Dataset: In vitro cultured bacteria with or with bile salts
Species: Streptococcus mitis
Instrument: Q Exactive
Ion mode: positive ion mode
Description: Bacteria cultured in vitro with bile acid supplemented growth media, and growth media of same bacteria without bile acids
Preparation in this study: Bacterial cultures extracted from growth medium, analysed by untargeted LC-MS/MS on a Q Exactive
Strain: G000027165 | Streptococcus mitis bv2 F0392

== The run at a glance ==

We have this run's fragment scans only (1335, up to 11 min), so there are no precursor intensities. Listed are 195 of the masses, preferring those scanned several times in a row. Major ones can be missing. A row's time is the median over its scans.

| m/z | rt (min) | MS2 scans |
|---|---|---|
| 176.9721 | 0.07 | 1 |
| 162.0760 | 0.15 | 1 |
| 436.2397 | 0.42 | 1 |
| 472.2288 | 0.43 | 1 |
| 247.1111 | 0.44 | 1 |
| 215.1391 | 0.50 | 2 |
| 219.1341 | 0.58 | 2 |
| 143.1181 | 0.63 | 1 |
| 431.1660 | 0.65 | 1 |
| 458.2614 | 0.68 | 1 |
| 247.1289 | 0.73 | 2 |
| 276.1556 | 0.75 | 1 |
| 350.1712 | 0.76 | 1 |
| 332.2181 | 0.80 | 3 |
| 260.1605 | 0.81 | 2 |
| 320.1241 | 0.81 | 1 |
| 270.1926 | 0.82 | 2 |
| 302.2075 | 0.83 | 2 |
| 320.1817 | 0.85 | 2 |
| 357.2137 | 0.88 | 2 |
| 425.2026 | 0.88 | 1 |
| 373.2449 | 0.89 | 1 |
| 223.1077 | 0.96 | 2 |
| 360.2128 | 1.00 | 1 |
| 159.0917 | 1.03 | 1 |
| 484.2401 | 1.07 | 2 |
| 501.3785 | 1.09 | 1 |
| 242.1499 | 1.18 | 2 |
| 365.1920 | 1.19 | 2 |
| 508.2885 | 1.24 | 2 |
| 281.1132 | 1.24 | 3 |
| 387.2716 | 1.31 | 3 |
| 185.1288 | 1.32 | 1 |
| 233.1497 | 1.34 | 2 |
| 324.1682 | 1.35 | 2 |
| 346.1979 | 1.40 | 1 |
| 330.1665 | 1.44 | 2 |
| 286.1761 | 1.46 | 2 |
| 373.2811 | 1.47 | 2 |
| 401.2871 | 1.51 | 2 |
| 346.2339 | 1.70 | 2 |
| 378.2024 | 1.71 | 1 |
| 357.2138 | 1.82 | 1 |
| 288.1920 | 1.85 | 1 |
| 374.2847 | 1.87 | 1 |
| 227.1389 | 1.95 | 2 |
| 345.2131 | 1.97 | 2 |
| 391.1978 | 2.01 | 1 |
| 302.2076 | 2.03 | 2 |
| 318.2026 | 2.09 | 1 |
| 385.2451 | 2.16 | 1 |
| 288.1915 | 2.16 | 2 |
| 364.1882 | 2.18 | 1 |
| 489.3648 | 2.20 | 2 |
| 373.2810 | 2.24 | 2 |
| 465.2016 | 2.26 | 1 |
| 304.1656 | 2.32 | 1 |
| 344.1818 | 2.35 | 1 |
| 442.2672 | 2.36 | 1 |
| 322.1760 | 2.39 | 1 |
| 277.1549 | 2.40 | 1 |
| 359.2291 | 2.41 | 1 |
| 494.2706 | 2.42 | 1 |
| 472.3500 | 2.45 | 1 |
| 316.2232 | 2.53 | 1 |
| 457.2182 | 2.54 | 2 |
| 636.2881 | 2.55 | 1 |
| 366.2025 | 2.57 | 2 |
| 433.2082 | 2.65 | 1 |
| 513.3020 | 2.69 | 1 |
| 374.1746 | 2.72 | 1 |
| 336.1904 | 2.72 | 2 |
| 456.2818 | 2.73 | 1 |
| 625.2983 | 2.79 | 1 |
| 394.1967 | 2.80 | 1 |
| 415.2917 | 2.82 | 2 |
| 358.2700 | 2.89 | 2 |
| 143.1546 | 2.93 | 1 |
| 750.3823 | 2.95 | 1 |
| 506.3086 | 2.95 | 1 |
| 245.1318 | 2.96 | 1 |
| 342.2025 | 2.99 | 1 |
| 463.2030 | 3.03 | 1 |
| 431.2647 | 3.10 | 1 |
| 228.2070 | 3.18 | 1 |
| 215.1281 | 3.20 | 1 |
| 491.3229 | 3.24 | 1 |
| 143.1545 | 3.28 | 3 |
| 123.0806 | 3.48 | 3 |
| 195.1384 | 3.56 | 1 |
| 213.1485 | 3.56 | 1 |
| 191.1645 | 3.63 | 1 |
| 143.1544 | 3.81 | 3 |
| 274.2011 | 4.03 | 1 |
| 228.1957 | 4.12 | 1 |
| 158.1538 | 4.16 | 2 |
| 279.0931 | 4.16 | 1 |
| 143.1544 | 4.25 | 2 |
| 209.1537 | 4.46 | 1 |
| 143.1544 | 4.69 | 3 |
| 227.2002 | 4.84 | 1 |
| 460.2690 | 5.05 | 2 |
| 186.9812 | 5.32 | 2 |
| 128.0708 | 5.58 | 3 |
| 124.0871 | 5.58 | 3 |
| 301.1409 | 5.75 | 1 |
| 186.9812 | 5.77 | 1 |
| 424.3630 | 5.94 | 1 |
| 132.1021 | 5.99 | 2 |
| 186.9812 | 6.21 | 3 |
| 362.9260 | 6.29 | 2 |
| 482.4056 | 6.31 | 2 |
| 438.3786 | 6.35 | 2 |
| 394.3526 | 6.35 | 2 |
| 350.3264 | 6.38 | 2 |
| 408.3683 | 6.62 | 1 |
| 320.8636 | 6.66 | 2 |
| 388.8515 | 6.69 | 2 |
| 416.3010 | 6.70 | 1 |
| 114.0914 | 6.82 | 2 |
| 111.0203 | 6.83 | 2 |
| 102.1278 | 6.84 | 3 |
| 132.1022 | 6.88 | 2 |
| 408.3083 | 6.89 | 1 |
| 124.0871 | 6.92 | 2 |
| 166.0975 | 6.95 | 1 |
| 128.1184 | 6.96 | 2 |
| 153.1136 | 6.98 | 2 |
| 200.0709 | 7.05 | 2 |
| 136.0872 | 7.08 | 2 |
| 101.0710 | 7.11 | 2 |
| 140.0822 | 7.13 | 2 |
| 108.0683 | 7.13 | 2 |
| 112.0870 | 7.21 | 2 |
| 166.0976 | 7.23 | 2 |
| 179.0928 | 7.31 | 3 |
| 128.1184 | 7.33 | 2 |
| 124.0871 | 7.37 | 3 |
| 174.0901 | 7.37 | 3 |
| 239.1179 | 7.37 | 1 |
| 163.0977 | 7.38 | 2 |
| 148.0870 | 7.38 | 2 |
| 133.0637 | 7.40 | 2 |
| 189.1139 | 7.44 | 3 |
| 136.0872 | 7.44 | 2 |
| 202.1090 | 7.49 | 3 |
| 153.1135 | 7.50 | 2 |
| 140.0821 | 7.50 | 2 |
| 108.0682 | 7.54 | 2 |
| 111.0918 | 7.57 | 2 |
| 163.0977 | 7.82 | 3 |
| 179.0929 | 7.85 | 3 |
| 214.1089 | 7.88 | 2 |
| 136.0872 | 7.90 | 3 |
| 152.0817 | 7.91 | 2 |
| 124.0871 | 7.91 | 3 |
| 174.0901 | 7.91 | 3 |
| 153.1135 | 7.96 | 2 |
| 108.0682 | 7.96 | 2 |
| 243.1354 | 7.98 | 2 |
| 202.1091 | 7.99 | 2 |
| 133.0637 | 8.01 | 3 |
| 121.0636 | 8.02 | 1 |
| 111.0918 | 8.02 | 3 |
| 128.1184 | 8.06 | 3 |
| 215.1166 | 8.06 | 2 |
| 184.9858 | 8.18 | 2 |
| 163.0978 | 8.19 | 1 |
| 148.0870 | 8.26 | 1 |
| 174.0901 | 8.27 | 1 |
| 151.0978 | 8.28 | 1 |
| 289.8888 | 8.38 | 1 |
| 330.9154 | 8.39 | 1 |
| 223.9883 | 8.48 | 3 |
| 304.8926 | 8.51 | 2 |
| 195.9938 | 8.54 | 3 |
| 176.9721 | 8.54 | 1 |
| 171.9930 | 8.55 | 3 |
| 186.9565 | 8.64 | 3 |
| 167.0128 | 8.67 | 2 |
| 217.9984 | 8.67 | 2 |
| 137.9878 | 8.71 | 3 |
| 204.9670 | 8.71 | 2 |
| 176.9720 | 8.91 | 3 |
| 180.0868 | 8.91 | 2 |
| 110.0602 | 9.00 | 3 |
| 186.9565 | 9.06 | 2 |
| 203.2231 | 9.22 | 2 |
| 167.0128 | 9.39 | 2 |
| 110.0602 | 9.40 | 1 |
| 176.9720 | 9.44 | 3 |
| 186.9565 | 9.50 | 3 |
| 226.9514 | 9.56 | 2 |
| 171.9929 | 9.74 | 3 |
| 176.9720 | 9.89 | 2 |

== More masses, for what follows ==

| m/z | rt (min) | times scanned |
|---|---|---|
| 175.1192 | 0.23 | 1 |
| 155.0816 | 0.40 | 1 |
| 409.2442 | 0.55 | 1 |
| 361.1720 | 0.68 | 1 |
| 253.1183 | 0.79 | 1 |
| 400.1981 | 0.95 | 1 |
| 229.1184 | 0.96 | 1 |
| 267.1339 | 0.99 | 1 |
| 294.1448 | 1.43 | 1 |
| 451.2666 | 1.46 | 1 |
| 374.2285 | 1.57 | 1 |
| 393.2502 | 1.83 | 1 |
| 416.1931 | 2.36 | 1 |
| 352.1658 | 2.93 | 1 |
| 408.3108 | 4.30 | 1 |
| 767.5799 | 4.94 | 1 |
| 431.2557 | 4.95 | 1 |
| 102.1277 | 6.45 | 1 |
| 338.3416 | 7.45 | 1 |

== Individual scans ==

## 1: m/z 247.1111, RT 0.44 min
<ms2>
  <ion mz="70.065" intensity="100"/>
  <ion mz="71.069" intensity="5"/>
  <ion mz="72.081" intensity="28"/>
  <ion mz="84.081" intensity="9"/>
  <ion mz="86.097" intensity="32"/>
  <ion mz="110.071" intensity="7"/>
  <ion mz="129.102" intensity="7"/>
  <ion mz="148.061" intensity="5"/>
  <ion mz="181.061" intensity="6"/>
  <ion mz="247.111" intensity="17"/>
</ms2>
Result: Likely Prolyl-Methionine, CSCCC(NC(=O)C1CCCN1)C(=O)O or a close isomer (C10H18N2O3S, [M+H]+). Class: Carboxylic acids and derivatives.
Fragment ions:
70.065 C4H8N+
72.081 C4H10N+
84.081 C5H10N+
86.097 C5H12N+
129.102 C6H13N2O+
247.111 C10H19N2O3S+ precursor

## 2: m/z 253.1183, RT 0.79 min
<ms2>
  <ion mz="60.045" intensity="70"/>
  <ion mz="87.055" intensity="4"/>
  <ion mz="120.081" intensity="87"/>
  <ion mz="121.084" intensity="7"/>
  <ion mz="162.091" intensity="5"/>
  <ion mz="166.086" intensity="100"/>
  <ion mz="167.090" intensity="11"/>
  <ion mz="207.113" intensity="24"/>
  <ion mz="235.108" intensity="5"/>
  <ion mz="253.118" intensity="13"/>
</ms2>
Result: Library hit: Ser-phe; C12H16N2O4; [M+H]+; NC(CO)C(=O)NC(Cc1ccccc1)C(=O)O. Belongs to Organic acids and derivatives > Carboxylic acids and derivatives.
Fragment ions:
60.045 C2H6NO+
87.055 C3H7N2O+
120.081 C8H10N+ phenylalanine immonium
162.091 C10H12NO+ (loss of C2H5NO3)
166.086 C9H12NO2+ from *NC(Cc1ccccc1)C(=O)O
207.113 C11H15N2O2+ (loss of CH2O2)
235.108 C12H15N2O3+ (loss of H2O)
253.118 C12H17N2O4+ precursor

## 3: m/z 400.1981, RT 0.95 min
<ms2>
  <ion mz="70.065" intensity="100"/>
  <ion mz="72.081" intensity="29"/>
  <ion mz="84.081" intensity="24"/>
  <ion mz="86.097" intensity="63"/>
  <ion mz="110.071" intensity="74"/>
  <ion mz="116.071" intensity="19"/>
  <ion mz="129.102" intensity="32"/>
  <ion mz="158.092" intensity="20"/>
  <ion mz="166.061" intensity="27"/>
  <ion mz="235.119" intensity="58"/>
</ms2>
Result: Likely O=C(O)C(Cc1ccccc1)NC(=O)C(Cc1cnc[nH]1)NC(=O)C1CCCN1 or a close isomer (C20H25N5O4, [M+H]+). Class: Polypeptides.
Fragment ions:
70.065 C4H8N+
72.081 C4H10N+
84.081 C5H10N+
86.097 C5H12N+
110.071 C5H8N3+
116.071 C5H10NO2+
129.102 C6H13N2O+
158.092 C6H12N3O2+
166.061 C7H8N3O2+
235.119 C11H15N4O2+

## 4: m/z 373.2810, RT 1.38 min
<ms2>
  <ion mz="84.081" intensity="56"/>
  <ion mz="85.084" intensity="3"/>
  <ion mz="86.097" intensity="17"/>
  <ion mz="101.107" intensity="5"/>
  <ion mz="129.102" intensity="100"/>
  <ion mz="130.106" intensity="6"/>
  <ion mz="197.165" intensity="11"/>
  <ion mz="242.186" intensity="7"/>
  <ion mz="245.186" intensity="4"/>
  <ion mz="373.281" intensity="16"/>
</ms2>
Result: Tentatively Leu-Lys-Leu, CC(C)CC(N)C(=O)NC(CCCCN)C(=O)NC(CC(C)C)C(=O)O or a related isomer (C18H36N4O4, [M+H]+).
Fragment ions:
84.081 C5H10N+
86.097 C5H12N+
101.107 C5H13N2+
129.102 C6H13N2O+
197.165 C11H21N2O+
242.186 C12H24N3O2+
373.281 C18H37N4O4+ precursor

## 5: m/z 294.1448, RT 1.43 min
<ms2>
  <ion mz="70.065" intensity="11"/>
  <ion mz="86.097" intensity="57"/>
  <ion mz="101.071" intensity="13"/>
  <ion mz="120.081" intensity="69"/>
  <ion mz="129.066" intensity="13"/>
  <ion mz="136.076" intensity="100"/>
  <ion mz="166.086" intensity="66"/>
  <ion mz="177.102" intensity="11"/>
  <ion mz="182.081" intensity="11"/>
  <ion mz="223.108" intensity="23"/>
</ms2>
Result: Tentatively Ala-Gly-Phe, CC(N)C(=O)NCC(=O)NC(Cc1ccccc1)C(=O)O or a related isomer (C14H19N3O4, [M+H]+).
Chance of each structure for C14H19N3O4 [M+H]+:
Ala-Gly-Phe, CC(N)C(=O)NCC(=O)NC(Cc1ccccc1)C(=O)O (0.36)
none of these (0.64)
Fragment ions:
70.065 C4H8N+
86.097 C5H12N+
101.071 C4H9N2O+
120.081 C8H10N+
129.066 C5H9N2O2+
136.076 C8H10NO+
166.086 C9H12NO2+
177.102 C10H13N2O+
182.081 C9H12NO3+
223.108 C11H15N2O3+ (loss of C3H5NO)

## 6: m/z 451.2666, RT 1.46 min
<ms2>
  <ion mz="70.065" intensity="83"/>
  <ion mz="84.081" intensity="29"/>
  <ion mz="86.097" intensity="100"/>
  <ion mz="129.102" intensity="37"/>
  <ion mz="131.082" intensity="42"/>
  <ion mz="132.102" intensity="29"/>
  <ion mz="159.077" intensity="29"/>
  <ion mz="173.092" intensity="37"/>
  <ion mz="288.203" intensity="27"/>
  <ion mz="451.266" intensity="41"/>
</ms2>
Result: Tentatively Ile-Arg-Tyr, CCC(C)C(N)C(=O)NC(CCCN=C(N)N)C(=O)NC(Cc1ccc(O)cc1)C(=O)O or a related isomer (C21H34N6O5, [M+H]+).
Fragment ions:
70.065 C4H8N+
84.081 C5H10N+
86.097 C5H12N+
129.102 C6H13N2O+
131.082 C5H11N2O2+
132.102 C6H14NO2+
159.077 C6H11N2O3+
173.092 C7H13N2O3+
288.203 C12H26N5O3+
451.266 C21H35N6O5+ precursor

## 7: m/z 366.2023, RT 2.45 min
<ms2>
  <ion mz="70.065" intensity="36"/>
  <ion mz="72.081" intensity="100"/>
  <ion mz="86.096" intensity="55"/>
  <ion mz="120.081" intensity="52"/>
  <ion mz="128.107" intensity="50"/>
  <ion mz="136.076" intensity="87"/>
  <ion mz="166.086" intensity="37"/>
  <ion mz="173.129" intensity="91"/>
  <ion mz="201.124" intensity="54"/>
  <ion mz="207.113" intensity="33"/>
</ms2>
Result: Tentatively Ser-Ile-Phe, CCC(C)C(NC(=O)C(N)CO)C(=O)NC(Cc1ccccc1)C(=O)O or a related isomer (C18H27N3O5, [M+H]+).
Fragment ions:
70.065 C4H8N+
72.081 C4H10N+
86.096 C5H12N+
120.081 C8H10N+
128.107 C7H14NO+
136.076 C8H10NO+
166.086 C9H12NO2+
173.129 C8H17N2O2+
201.124 C9H17N2O3+
207.113 C11H15N2O2+

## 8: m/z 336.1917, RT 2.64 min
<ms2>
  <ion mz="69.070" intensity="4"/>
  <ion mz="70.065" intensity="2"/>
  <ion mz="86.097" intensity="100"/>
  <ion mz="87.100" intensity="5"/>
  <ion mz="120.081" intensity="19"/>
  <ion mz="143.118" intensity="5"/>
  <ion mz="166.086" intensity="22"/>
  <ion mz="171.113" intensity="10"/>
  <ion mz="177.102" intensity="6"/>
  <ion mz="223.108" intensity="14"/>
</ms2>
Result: Tentatively Ile-Gly-Phe, CCC(C)C(N)C(=O)NCC(=O)NC(Cc1ccccc1)C(=O)O or a related isomer (C17H25N3O4, [M+H]+). Class: Polypeptides.
Fragment ions:
69.070 C5H9+
86.097 C5H12N+
120.081 C8H10N+
143.118 C7H15N2O+
166.086 C9H12NO2+
171.113 C8H15N2O2+
177.102 C10H13N2O+
223.108 C11H15N2O3+

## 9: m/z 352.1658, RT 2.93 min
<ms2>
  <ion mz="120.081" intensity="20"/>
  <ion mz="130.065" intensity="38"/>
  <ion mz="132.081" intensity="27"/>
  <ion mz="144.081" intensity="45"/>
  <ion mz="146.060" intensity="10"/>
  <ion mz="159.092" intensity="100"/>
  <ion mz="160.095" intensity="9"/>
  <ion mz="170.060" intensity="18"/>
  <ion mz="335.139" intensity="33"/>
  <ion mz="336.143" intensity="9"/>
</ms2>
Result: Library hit: Trp-Phe; C20H21N3O3; [M+H]+; NC(Cc1c[nH]c2ccccc12)C(=O)NC(Cc1ccccc1)C(=O)O. Class: Organic acids and derivatives / Carboxylic acids and derivatives.
Fragment ions:
120.081 C8H10N+ phenylalanine immonium
130.065 C9H8N+ indolylmethyl (quinolinium)
132.081 C9H10N+ from *Cc1c[nH]c2ccccc12
144.081 C10H10N+
146.060 C9H8NO+
159.092 C10H11N2+ tryptophan immonium
170.060 C11H8NO+
335.139 C20H19N2O3+ (loss of NH3)

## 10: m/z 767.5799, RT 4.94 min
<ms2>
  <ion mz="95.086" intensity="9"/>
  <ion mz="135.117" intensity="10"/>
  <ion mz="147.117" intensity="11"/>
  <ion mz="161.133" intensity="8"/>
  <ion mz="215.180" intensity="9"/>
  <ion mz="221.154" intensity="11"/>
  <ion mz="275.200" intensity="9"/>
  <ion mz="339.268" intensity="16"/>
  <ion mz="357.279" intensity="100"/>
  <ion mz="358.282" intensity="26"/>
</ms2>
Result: Tentatively CC(CCC(=O)OC1CCC2(C)C(CCC3C2CC(O)C2(C)C(C(C)CCC(=O)O)CCC32)C1)C1CCC2C3CCC4CC(O)CCC4(C)C3CC(O)C12C or a related isomer (C48H78O7, [M+H]+). Class: Steroids and steroid derivatives.
Fragment ions:
95.086 C7H11+
135.117 C10H15+
147.117 C11H15+
161.133 C12H17+
215.180 C16H23+
221.154 C14H21O2+
275.200 C18H27O2+
339.268 C24H35O+
357.279 C24H37O2+

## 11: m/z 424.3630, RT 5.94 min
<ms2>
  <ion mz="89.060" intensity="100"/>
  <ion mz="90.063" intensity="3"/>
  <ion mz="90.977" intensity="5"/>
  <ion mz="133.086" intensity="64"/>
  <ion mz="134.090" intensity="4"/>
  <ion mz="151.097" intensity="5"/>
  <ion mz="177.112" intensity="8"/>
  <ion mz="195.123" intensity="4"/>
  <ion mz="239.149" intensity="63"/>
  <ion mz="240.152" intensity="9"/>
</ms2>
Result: Likely Laureth-5, CCCCCCCCCCCCOCCOCCOCCOCCOCCO or a close isomer (C22H46O6, [M+NH4]+). Class: Organooxygen compounds.
Chance of each structure for C22H46O6 [M+NH4]+:
Laureth-5, CCCCCCCCCCCCOCCOCCOCCOCCOCCO (0.49)
CCCCCCCCCCC(C)OCCOCCOCCOCCOCCO (0.17)
CCCCCCCCCC(CC)OCCOCCOCCOCCOCCO (0.09)
CCCCCCCC(CCCC)OCCOCCOCCOCCOCCO (0.04)
none of these (0.21)
Fragment ions:
151.097 C6H15O4+
195.123 C8H19O5+
239.149 C10H23O6+

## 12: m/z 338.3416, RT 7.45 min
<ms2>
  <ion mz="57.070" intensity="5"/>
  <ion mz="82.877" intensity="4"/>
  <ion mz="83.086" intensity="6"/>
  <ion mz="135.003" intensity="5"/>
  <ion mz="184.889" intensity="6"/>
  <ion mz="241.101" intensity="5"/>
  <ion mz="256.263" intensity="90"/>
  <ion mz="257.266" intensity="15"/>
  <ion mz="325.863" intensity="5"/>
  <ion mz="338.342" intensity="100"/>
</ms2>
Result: Likely N-cyclohexylhexadecanamide, CCCCCCCCCCCCCCCC(=O)NC1CCCCC1 or a close isomer (C22H43NO, [M+H]+). Class: Fatty Acyls. A better scan would help confirm this.
Fragment ions:
57.070 C4H9+
83.086 C6H11+
256.263 C16H34NO+ (loss of C6H10)
338.342 C22H44NO+ precursor

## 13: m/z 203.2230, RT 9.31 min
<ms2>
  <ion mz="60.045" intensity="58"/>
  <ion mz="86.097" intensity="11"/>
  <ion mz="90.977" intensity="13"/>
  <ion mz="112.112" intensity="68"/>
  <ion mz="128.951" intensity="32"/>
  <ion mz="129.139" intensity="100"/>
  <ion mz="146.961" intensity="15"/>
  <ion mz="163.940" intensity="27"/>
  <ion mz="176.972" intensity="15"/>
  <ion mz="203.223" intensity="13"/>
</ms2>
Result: Likely Spermine, NCCCNCCCCNCCCN (C10H26N4, [M+H]+). Some main peaks are unassigned, so the spectrum may be mixed.

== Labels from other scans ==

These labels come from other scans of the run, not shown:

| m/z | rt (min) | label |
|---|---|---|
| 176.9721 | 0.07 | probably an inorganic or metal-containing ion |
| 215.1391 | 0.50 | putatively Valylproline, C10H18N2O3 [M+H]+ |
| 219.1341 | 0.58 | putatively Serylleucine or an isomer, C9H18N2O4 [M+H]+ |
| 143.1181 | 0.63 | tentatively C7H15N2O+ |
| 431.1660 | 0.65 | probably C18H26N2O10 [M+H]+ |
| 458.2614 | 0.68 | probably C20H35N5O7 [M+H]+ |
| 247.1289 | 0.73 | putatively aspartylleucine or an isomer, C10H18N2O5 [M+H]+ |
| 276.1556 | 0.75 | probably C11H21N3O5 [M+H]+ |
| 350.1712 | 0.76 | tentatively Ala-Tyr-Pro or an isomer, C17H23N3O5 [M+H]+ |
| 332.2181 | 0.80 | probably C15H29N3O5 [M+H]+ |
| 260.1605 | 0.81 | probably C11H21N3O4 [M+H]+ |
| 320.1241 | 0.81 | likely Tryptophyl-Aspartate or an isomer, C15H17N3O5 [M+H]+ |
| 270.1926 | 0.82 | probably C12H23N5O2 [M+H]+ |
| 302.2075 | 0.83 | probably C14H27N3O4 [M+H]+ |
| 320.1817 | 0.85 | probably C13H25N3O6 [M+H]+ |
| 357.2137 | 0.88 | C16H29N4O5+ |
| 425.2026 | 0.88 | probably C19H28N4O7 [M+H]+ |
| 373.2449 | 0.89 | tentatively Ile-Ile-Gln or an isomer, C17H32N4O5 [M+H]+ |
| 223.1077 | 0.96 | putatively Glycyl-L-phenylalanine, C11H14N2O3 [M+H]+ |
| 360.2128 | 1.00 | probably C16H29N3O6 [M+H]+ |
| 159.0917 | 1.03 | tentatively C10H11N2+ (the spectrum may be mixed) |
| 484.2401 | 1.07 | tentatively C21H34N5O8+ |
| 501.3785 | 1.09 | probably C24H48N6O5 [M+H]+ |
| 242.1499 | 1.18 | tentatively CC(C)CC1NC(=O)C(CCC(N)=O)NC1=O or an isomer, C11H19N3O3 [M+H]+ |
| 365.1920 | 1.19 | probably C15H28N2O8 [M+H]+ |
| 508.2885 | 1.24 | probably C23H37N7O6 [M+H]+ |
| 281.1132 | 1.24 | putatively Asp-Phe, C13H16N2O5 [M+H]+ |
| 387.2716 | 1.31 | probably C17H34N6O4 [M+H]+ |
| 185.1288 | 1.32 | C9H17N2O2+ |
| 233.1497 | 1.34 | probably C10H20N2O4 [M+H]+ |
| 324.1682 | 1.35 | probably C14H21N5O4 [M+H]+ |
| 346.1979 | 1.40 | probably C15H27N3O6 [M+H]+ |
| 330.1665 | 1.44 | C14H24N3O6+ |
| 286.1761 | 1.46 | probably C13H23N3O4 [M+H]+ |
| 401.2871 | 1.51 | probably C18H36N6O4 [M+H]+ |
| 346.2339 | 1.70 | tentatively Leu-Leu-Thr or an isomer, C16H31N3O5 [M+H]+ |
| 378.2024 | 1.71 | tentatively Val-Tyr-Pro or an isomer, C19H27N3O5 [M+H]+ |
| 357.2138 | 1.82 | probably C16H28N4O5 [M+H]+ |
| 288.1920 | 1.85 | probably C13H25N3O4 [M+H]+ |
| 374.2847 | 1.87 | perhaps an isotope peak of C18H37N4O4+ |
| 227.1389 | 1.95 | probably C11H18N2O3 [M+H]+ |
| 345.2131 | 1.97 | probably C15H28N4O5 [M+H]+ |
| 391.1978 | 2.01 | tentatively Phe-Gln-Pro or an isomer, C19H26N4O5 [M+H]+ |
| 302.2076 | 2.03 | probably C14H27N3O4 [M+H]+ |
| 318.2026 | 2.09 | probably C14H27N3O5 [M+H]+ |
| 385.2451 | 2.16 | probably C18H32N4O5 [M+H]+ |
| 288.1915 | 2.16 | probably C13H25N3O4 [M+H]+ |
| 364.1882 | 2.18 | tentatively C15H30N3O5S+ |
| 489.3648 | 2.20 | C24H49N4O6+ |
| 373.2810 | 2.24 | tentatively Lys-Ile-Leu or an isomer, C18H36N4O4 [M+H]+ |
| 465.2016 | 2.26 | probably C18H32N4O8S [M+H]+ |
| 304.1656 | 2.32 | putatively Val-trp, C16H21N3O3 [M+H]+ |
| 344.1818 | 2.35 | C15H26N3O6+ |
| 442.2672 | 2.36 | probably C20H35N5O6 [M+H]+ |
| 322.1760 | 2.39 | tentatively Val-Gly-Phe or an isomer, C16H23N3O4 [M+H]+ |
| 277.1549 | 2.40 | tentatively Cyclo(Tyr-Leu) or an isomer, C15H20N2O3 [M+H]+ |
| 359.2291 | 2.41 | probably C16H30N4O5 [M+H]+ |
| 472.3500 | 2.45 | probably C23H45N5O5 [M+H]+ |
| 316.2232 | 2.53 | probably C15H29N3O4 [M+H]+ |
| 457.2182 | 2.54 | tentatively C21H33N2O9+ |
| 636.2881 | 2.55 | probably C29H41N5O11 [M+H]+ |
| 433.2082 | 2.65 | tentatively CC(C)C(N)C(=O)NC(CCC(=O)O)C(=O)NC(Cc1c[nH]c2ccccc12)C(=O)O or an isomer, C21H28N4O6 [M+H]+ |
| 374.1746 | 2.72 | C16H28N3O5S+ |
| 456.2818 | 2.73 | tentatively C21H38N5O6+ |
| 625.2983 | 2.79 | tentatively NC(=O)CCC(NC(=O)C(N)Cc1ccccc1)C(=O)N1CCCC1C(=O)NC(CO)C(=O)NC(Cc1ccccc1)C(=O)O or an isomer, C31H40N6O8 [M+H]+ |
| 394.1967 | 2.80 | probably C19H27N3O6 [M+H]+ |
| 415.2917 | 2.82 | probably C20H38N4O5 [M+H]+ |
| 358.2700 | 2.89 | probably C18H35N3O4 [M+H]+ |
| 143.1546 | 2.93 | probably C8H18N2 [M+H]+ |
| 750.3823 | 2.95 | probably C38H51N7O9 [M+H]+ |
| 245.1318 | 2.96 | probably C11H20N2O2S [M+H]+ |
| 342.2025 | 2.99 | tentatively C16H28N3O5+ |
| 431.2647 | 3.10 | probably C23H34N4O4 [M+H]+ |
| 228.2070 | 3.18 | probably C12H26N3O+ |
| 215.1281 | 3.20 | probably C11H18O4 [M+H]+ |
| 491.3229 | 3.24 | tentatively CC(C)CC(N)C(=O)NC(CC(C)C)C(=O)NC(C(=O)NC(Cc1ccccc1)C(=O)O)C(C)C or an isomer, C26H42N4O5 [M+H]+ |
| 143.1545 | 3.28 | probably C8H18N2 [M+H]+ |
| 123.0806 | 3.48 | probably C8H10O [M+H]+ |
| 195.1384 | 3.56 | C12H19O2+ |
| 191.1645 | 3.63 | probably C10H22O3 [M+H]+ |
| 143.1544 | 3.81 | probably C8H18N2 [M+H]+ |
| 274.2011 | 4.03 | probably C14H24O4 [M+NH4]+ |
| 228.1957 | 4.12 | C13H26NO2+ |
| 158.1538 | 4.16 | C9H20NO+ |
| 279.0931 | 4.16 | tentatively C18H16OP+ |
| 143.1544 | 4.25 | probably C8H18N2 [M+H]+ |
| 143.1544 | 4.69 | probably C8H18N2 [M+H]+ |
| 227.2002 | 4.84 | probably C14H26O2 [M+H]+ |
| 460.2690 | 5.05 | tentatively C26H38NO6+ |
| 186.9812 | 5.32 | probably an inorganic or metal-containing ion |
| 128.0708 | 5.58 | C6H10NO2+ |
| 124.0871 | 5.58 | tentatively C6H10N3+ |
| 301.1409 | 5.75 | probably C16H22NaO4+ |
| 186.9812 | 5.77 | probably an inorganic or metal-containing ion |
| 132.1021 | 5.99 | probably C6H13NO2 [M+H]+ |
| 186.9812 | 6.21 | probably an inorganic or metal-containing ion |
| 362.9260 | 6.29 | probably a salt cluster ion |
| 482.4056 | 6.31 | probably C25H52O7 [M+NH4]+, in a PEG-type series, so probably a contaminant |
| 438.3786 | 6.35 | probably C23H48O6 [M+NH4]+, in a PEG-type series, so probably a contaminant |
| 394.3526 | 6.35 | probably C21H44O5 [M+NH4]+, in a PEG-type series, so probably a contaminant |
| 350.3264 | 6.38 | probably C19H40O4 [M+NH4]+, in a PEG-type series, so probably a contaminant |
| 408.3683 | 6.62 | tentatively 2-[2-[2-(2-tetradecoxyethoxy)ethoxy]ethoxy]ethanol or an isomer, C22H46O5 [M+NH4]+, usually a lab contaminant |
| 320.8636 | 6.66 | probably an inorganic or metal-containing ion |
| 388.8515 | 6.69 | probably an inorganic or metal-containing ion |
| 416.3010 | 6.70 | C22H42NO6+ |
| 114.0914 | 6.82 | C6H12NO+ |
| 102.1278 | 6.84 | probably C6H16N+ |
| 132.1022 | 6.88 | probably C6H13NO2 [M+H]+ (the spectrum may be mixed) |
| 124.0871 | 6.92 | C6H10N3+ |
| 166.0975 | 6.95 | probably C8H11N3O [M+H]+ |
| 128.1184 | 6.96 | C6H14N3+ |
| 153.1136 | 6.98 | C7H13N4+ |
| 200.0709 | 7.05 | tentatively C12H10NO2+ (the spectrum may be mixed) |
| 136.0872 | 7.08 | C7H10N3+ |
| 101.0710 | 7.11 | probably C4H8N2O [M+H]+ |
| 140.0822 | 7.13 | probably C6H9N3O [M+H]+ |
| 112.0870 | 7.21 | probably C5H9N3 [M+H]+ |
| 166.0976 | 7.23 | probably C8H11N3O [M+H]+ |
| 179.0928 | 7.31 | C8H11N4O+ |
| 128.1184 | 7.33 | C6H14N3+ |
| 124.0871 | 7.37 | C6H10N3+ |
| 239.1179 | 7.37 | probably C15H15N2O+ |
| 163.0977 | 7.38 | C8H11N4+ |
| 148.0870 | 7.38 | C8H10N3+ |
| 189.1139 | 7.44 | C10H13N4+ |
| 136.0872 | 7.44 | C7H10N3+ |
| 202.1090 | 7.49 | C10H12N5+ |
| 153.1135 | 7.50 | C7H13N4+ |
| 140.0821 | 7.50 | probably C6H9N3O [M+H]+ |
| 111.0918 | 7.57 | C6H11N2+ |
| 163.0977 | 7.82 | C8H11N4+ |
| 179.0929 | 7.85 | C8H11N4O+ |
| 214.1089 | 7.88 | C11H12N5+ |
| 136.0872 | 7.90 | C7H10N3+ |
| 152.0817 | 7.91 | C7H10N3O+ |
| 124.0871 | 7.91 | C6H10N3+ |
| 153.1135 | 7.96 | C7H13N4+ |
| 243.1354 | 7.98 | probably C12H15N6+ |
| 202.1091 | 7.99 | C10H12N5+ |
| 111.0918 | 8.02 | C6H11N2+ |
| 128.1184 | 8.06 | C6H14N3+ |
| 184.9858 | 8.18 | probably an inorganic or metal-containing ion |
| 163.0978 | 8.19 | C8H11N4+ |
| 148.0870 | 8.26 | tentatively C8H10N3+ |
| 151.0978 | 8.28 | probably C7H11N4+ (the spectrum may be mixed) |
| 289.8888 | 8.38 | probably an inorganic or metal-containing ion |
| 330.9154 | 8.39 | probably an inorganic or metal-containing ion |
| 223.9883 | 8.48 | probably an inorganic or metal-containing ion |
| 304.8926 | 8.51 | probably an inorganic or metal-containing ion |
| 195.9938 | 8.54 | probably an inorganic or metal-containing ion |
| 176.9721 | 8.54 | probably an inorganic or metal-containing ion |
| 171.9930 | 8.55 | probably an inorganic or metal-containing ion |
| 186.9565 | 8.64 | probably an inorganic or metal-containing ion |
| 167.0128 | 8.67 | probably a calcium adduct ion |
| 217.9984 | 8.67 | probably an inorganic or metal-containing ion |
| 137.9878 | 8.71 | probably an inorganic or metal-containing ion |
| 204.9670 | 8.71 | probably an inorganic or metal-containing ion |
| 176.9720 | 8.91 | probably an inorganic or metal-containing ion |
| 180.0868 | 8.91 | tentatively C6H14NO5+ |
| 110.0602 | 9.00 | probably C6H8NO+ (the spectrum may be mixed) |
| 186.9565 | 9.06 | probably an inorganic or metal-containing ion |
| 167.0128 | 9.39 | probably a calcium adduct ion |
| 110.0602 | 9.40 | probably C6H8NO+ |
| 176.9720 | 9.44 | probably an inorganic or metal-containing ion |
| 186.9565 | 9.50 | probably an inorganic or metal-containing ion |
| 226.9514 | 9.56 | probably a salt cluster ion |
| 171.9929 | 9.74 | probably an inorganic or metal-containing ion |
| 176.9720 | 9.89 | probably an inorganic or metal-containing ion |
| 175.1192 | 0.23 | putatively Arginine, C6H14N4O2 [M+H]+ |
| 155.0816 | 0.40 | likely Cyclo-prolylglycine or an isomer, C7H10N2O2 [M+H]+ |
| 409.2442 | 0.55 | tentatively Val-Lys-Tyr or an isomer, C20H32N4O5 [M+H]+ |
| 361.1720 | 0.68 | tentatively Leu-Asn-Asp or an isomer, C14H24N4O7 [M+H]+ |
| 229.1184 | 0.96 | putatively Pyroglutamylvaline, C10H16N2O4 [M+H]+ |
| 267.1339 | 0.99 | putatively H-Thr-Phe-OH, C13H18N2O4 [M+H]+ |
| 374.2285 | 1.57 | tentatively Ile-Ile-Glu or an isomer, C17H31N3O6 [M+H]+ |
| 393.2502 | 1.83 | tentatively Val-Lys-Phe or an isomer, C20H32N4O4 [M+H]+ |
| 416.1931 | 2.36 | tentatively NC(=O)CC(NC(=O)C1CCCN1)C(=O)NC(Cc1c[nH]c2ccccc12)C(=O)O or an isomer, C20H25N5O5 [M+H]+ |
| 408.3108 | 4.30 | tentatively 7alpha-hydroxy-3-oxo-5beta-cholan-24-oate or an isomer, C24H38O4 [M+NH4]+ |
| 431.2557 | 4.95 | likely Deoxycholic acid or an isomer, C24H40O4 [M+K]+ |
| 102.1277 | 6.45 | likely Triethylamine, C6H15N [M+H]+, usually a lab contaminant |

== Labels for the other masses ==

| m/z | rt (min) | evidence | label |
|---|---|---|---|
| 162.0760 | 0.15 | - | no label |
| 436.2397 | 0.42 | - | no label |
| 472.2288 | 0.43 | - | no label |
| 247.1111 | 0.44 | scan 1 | likely Prolyl-Methionine or an isomer, C10H18N2O3S [M+H]+ |
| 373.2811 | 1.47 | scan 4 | tentatively Leu-Lys-Leu or an isomer, C18H36N4O4 [M+H]+ |
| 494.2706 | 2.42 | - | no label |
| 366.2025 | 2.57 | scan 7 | tentatively Ser-Ile-Phe or an isomer, C18H27N3O5 [M+H]+ |
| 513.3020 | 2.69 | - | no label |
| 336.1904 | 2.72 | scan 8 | tentatively Ile-Gly-Phe or an isomer, C17H25N3O4 [M+H]+ |
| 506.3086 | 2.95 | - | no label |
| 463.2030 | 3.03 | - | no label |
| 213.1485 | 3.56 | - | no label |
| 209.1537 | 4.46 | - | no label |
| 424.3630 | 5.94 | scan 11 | likely Laureth-5 or an isomer, C22H46O6 [M+NH4]+, usually a lab contaminant |
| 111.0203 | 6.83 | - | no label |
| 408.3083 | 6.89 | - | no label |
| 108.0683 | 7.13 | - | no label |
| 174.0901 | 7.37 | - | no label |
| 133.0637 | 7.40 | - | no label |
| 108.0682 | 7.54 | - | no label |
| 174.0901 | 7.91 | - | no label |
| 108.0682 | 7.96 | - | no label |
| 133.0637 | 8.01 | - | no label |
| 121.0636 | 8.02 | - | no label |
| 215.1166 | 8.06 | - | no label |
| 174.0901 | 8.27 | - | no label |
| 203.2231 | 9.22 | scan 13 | likely Spermine, C10H26N4 [M+H]+ (the spectrum may be mixed) |
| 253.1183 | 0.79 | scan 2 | putatively Ser-phe, C12H16N2O4 [M+H]+ |
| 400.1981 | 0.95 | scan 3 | likely O=C(O)C(Cc1ccccc1)NC(=O)C(Cc1cnc[nH]1)NC(=O)C1CCCN1 or an isomer, C20H25N5O4 [M+H]+ |
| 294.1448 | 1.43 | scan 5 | tentatively Ala-Gly-Phe or an isomer, C14H19N3O4 [M+H]+ |
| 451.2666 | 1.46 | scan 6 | tentatively Ile-Arg-Tyr or an isomer, C21H34N6O5 [M+H]+ |
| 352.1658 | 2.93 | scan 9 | putatively Trp-Phe, C20H21N3O3 [M+H]+ |
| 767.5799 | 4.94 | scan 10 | tentatively CC(CCC(=O)OC1CCC2(C)C(CCC3C2CC(O)C2(C)C(C(C)CCC(=O)O)CCC32)C1)C1CCC2C3CCC4CC(O)CCC4(C)C3CC(O)C12C or an isomer, C48H78O7 [M+H]+ |
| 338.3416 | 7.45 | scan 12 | likely N-cyclohexylhexadecanamide or an isomer, C22H43NO [M+H]+, usually a lab contaminant |

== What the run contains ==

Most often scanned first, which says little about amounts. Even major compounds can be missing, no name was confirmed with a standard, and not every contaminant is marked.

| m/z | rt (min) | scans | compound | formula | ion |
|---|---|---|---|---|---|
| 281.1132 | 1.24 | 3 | putatively Asp-Phe | C13H16N2O5 | [M+H]+ |
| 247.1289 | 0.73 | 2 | putatively aspartylleucine or an isomer | C10H18N2O5 | [M+H]+ |
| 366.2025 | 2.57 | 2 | tentatively Ser-Ile-Phe or an isomer | C18H27N3O5 | [M+H]+ |
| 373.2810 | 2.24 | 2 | tentatively Lys-Ile-Leu or an isomer | C18H36N4O4 | [M+H]+ |
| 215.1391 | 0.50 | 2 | putatively Valylproline | C10H18N2O3 | [M+H]+ |
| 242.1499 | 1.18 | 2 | tentatively CC(C)CC1NC(=O)C(CCC(N)=O)NC1=O or an isomer | C11H19N3O3 | [M+H]+ |
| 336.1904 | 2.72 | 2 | tentatively Ile-Gly-Phe or an isomer | C17H25N3O4 | [M+H]+ |
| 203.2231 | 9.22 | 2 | likely Spermine (the spectrum may be mixed) | C10H26N4 | [M+H]+ |
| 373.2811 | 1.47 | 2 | tentatively Leu-Lys-Leu or an isomer | C18H36N4O4 | [M+H]+ |
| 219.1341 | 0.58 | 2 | putatively Serylleucine or an isomer | C9H18N2O4 | [M+H]+ |
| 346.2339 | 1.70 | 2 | tentatively Leu-Leu-Thr or an isomer | C16H31N3O5 | [M+H]+ |
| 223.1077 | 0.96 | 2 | putatively Glycyl-L-phenylalanine | C11H14N2O3 | [M+H]+ |
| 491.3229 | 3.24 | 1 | tentatively CC(C)CC(N)C(=O)NC(CC(C)C)C(=O)NC(C(=O)NC(Cc1ccccc1)C(=O)O)C(C)C or an isomer | C26H42N4O5 | [M+H]+ |
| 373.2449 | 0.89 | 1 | tentatively Ile-Ile-Gln or an isomer | C17H32N4O5 | [M+H]+ |
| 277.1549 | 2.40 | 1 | tentatively Cyclo(Tyr-Leu) or an isomer | C15H20N2O3 | [M+H]+ |
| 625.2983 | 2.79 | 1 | tentatively NC(=O)CCC(NC(=O)C(N)Cc1ccccc1)C(=O)N1CCCC1C(=O)NC(CO)C(=O)NC(Cc1ccccc1)C(=O)O or an isomer | C31H40N6O8 | [M+H]+ |
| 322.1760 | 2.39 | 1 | tentatively Val-Gly-Phe or an isomer | C16H23N3O4 | [M+H]+ |
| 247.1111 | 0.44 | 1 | likely Prolyl-Methionine or an isomer | C10H18N2O3S | [M+H]+ |
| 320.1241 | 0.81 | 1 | likely Tryptophyl-Aspartate or an isomer | C15H17N3O5 | [M+H]+ |
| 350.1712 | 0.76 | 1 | tentatively Ala-Tyr-Pro or an isomer | C17H23N3O5 | [M+H]+ |
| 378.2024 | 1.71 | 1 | tentatively Val-Tyr-Pro or an isomer | C19H27N3O5 | [M+H]+ |
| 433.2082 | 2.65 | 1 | tentatively CC(C)C(N)C(=O)NC(CCC(=O)O)C(=O)NC(Cc1c[nH]c2ccccc12)C(=O)O or an isomer | C21H28N4O6 | [M+H]+ |
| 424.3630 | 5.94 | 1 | likely Laureth-5 or an isomer, usually a lab contaminant | C22H46O6 | [M+NH4]+ |
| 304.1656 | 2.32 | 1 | putatively Val-trp | C16H21N3O3 | [M+H]+ |
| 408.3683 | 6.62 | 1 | tentatively 2-[2-[2-(2-tetradecoxyethoxy)ethoxy]ethoxy]ethanol or an isomer, usually a lab contaminant | C22H46O5 | [M+NH4]+ |
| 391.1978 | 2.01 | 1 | tentatively Phe-Gln-Pro or an isomer | C19H26N4O5 | [M+H]+ |
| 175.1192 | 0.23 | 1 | putatively Arginine | C6H14N4O2 | [M+H]+ |
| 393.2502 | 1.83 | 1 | tentatively Val-Lys-Phe or an isomer | C20H32N4O4 | [M+H]+ |
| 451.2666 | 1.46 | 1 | tentatively Ile-Arg-Tyr or an isomer | C21H34N6O5 | [M+H]+ |
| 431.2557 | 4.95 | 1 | likely Deoxycholic acid or an isomer | C24H40O4 | [M+K]+ |
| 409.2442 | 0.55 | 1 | tentatively Val-Lys-Tyr or an isomer | C20H32N4O5 | [M+H]+ |
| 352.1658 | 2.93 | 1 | putatively Trp-Phe | C20H21N3O3 | [M+H]+ |
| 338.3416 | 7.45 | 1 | likely N-cyclohexylhexadecanamide or an isomer, usually a lab contaminant | C22H43NO | [M+H]+ |
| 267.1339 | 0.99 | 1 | putatively H-Thr-Phe-OH | C13H18N2O4 | [M+H]+ |
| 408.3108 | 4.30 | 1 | tentatively 7alpha-hydroxy-3-oxo-5beta-cholan-24-oate or an isomer | C24H38O4 | [M+NH4]+ |
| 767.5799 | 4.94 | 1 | tentatively CC(CCC(=O)OC1CCC2(C)C(CCC3C2CC(O)C2(C)C(C(C)CCC(=O)O)CCC32)C1)C1CCC2C3CCC4CC(O)CCC4(C)C3CC(O)C12C or an isomer | C48H78O7 | [M+H]+ |
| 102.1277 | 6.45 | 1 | likely Triethylamine, usually a lab contaminant | C6H15N | [M+H]+ |
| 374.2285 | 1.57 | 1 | tentatively Ile-Ile-Glu or an isomer | C17H31N3O6 | [M+H]+ |
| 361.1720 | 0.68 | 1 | tentatively Leu-Asn-Asp or an isomer | C14H24N4O7 | [M+H]+ |
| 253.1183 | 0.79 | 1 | putatively Ser-phe | C12H16N2O4 | [M+H]+ |
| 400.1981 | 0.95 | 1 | likely O=C(O)C(Cc1ccccc1)NC(=O)C(Cc1cnc[nH]1)NC(=O)C1CCCN1 or an isomer | C20H25N5O4 | [M+H]+ |
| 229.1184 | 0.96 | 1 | putatively Pyroglutamylvaline | C10H16N2O4 | [M+H]+ |
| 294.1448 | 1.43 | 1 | tentatively Ala-Gly-Phe or an isomer | C14H19N3O4 | [M+H]+ |
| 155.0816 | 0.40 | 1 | likely Cyclo-prolylglycine or an isomer | C7H10N2O2 | [M+H]+ |
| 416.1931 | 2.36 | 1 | tentatively NC(=O)CC(NC(=O)C1CCCN1)C(=O)NC(Cc1c[nH]c2ccccc12)C(=O)O or an isomer | C20H25N5O5 | [M+H]+ |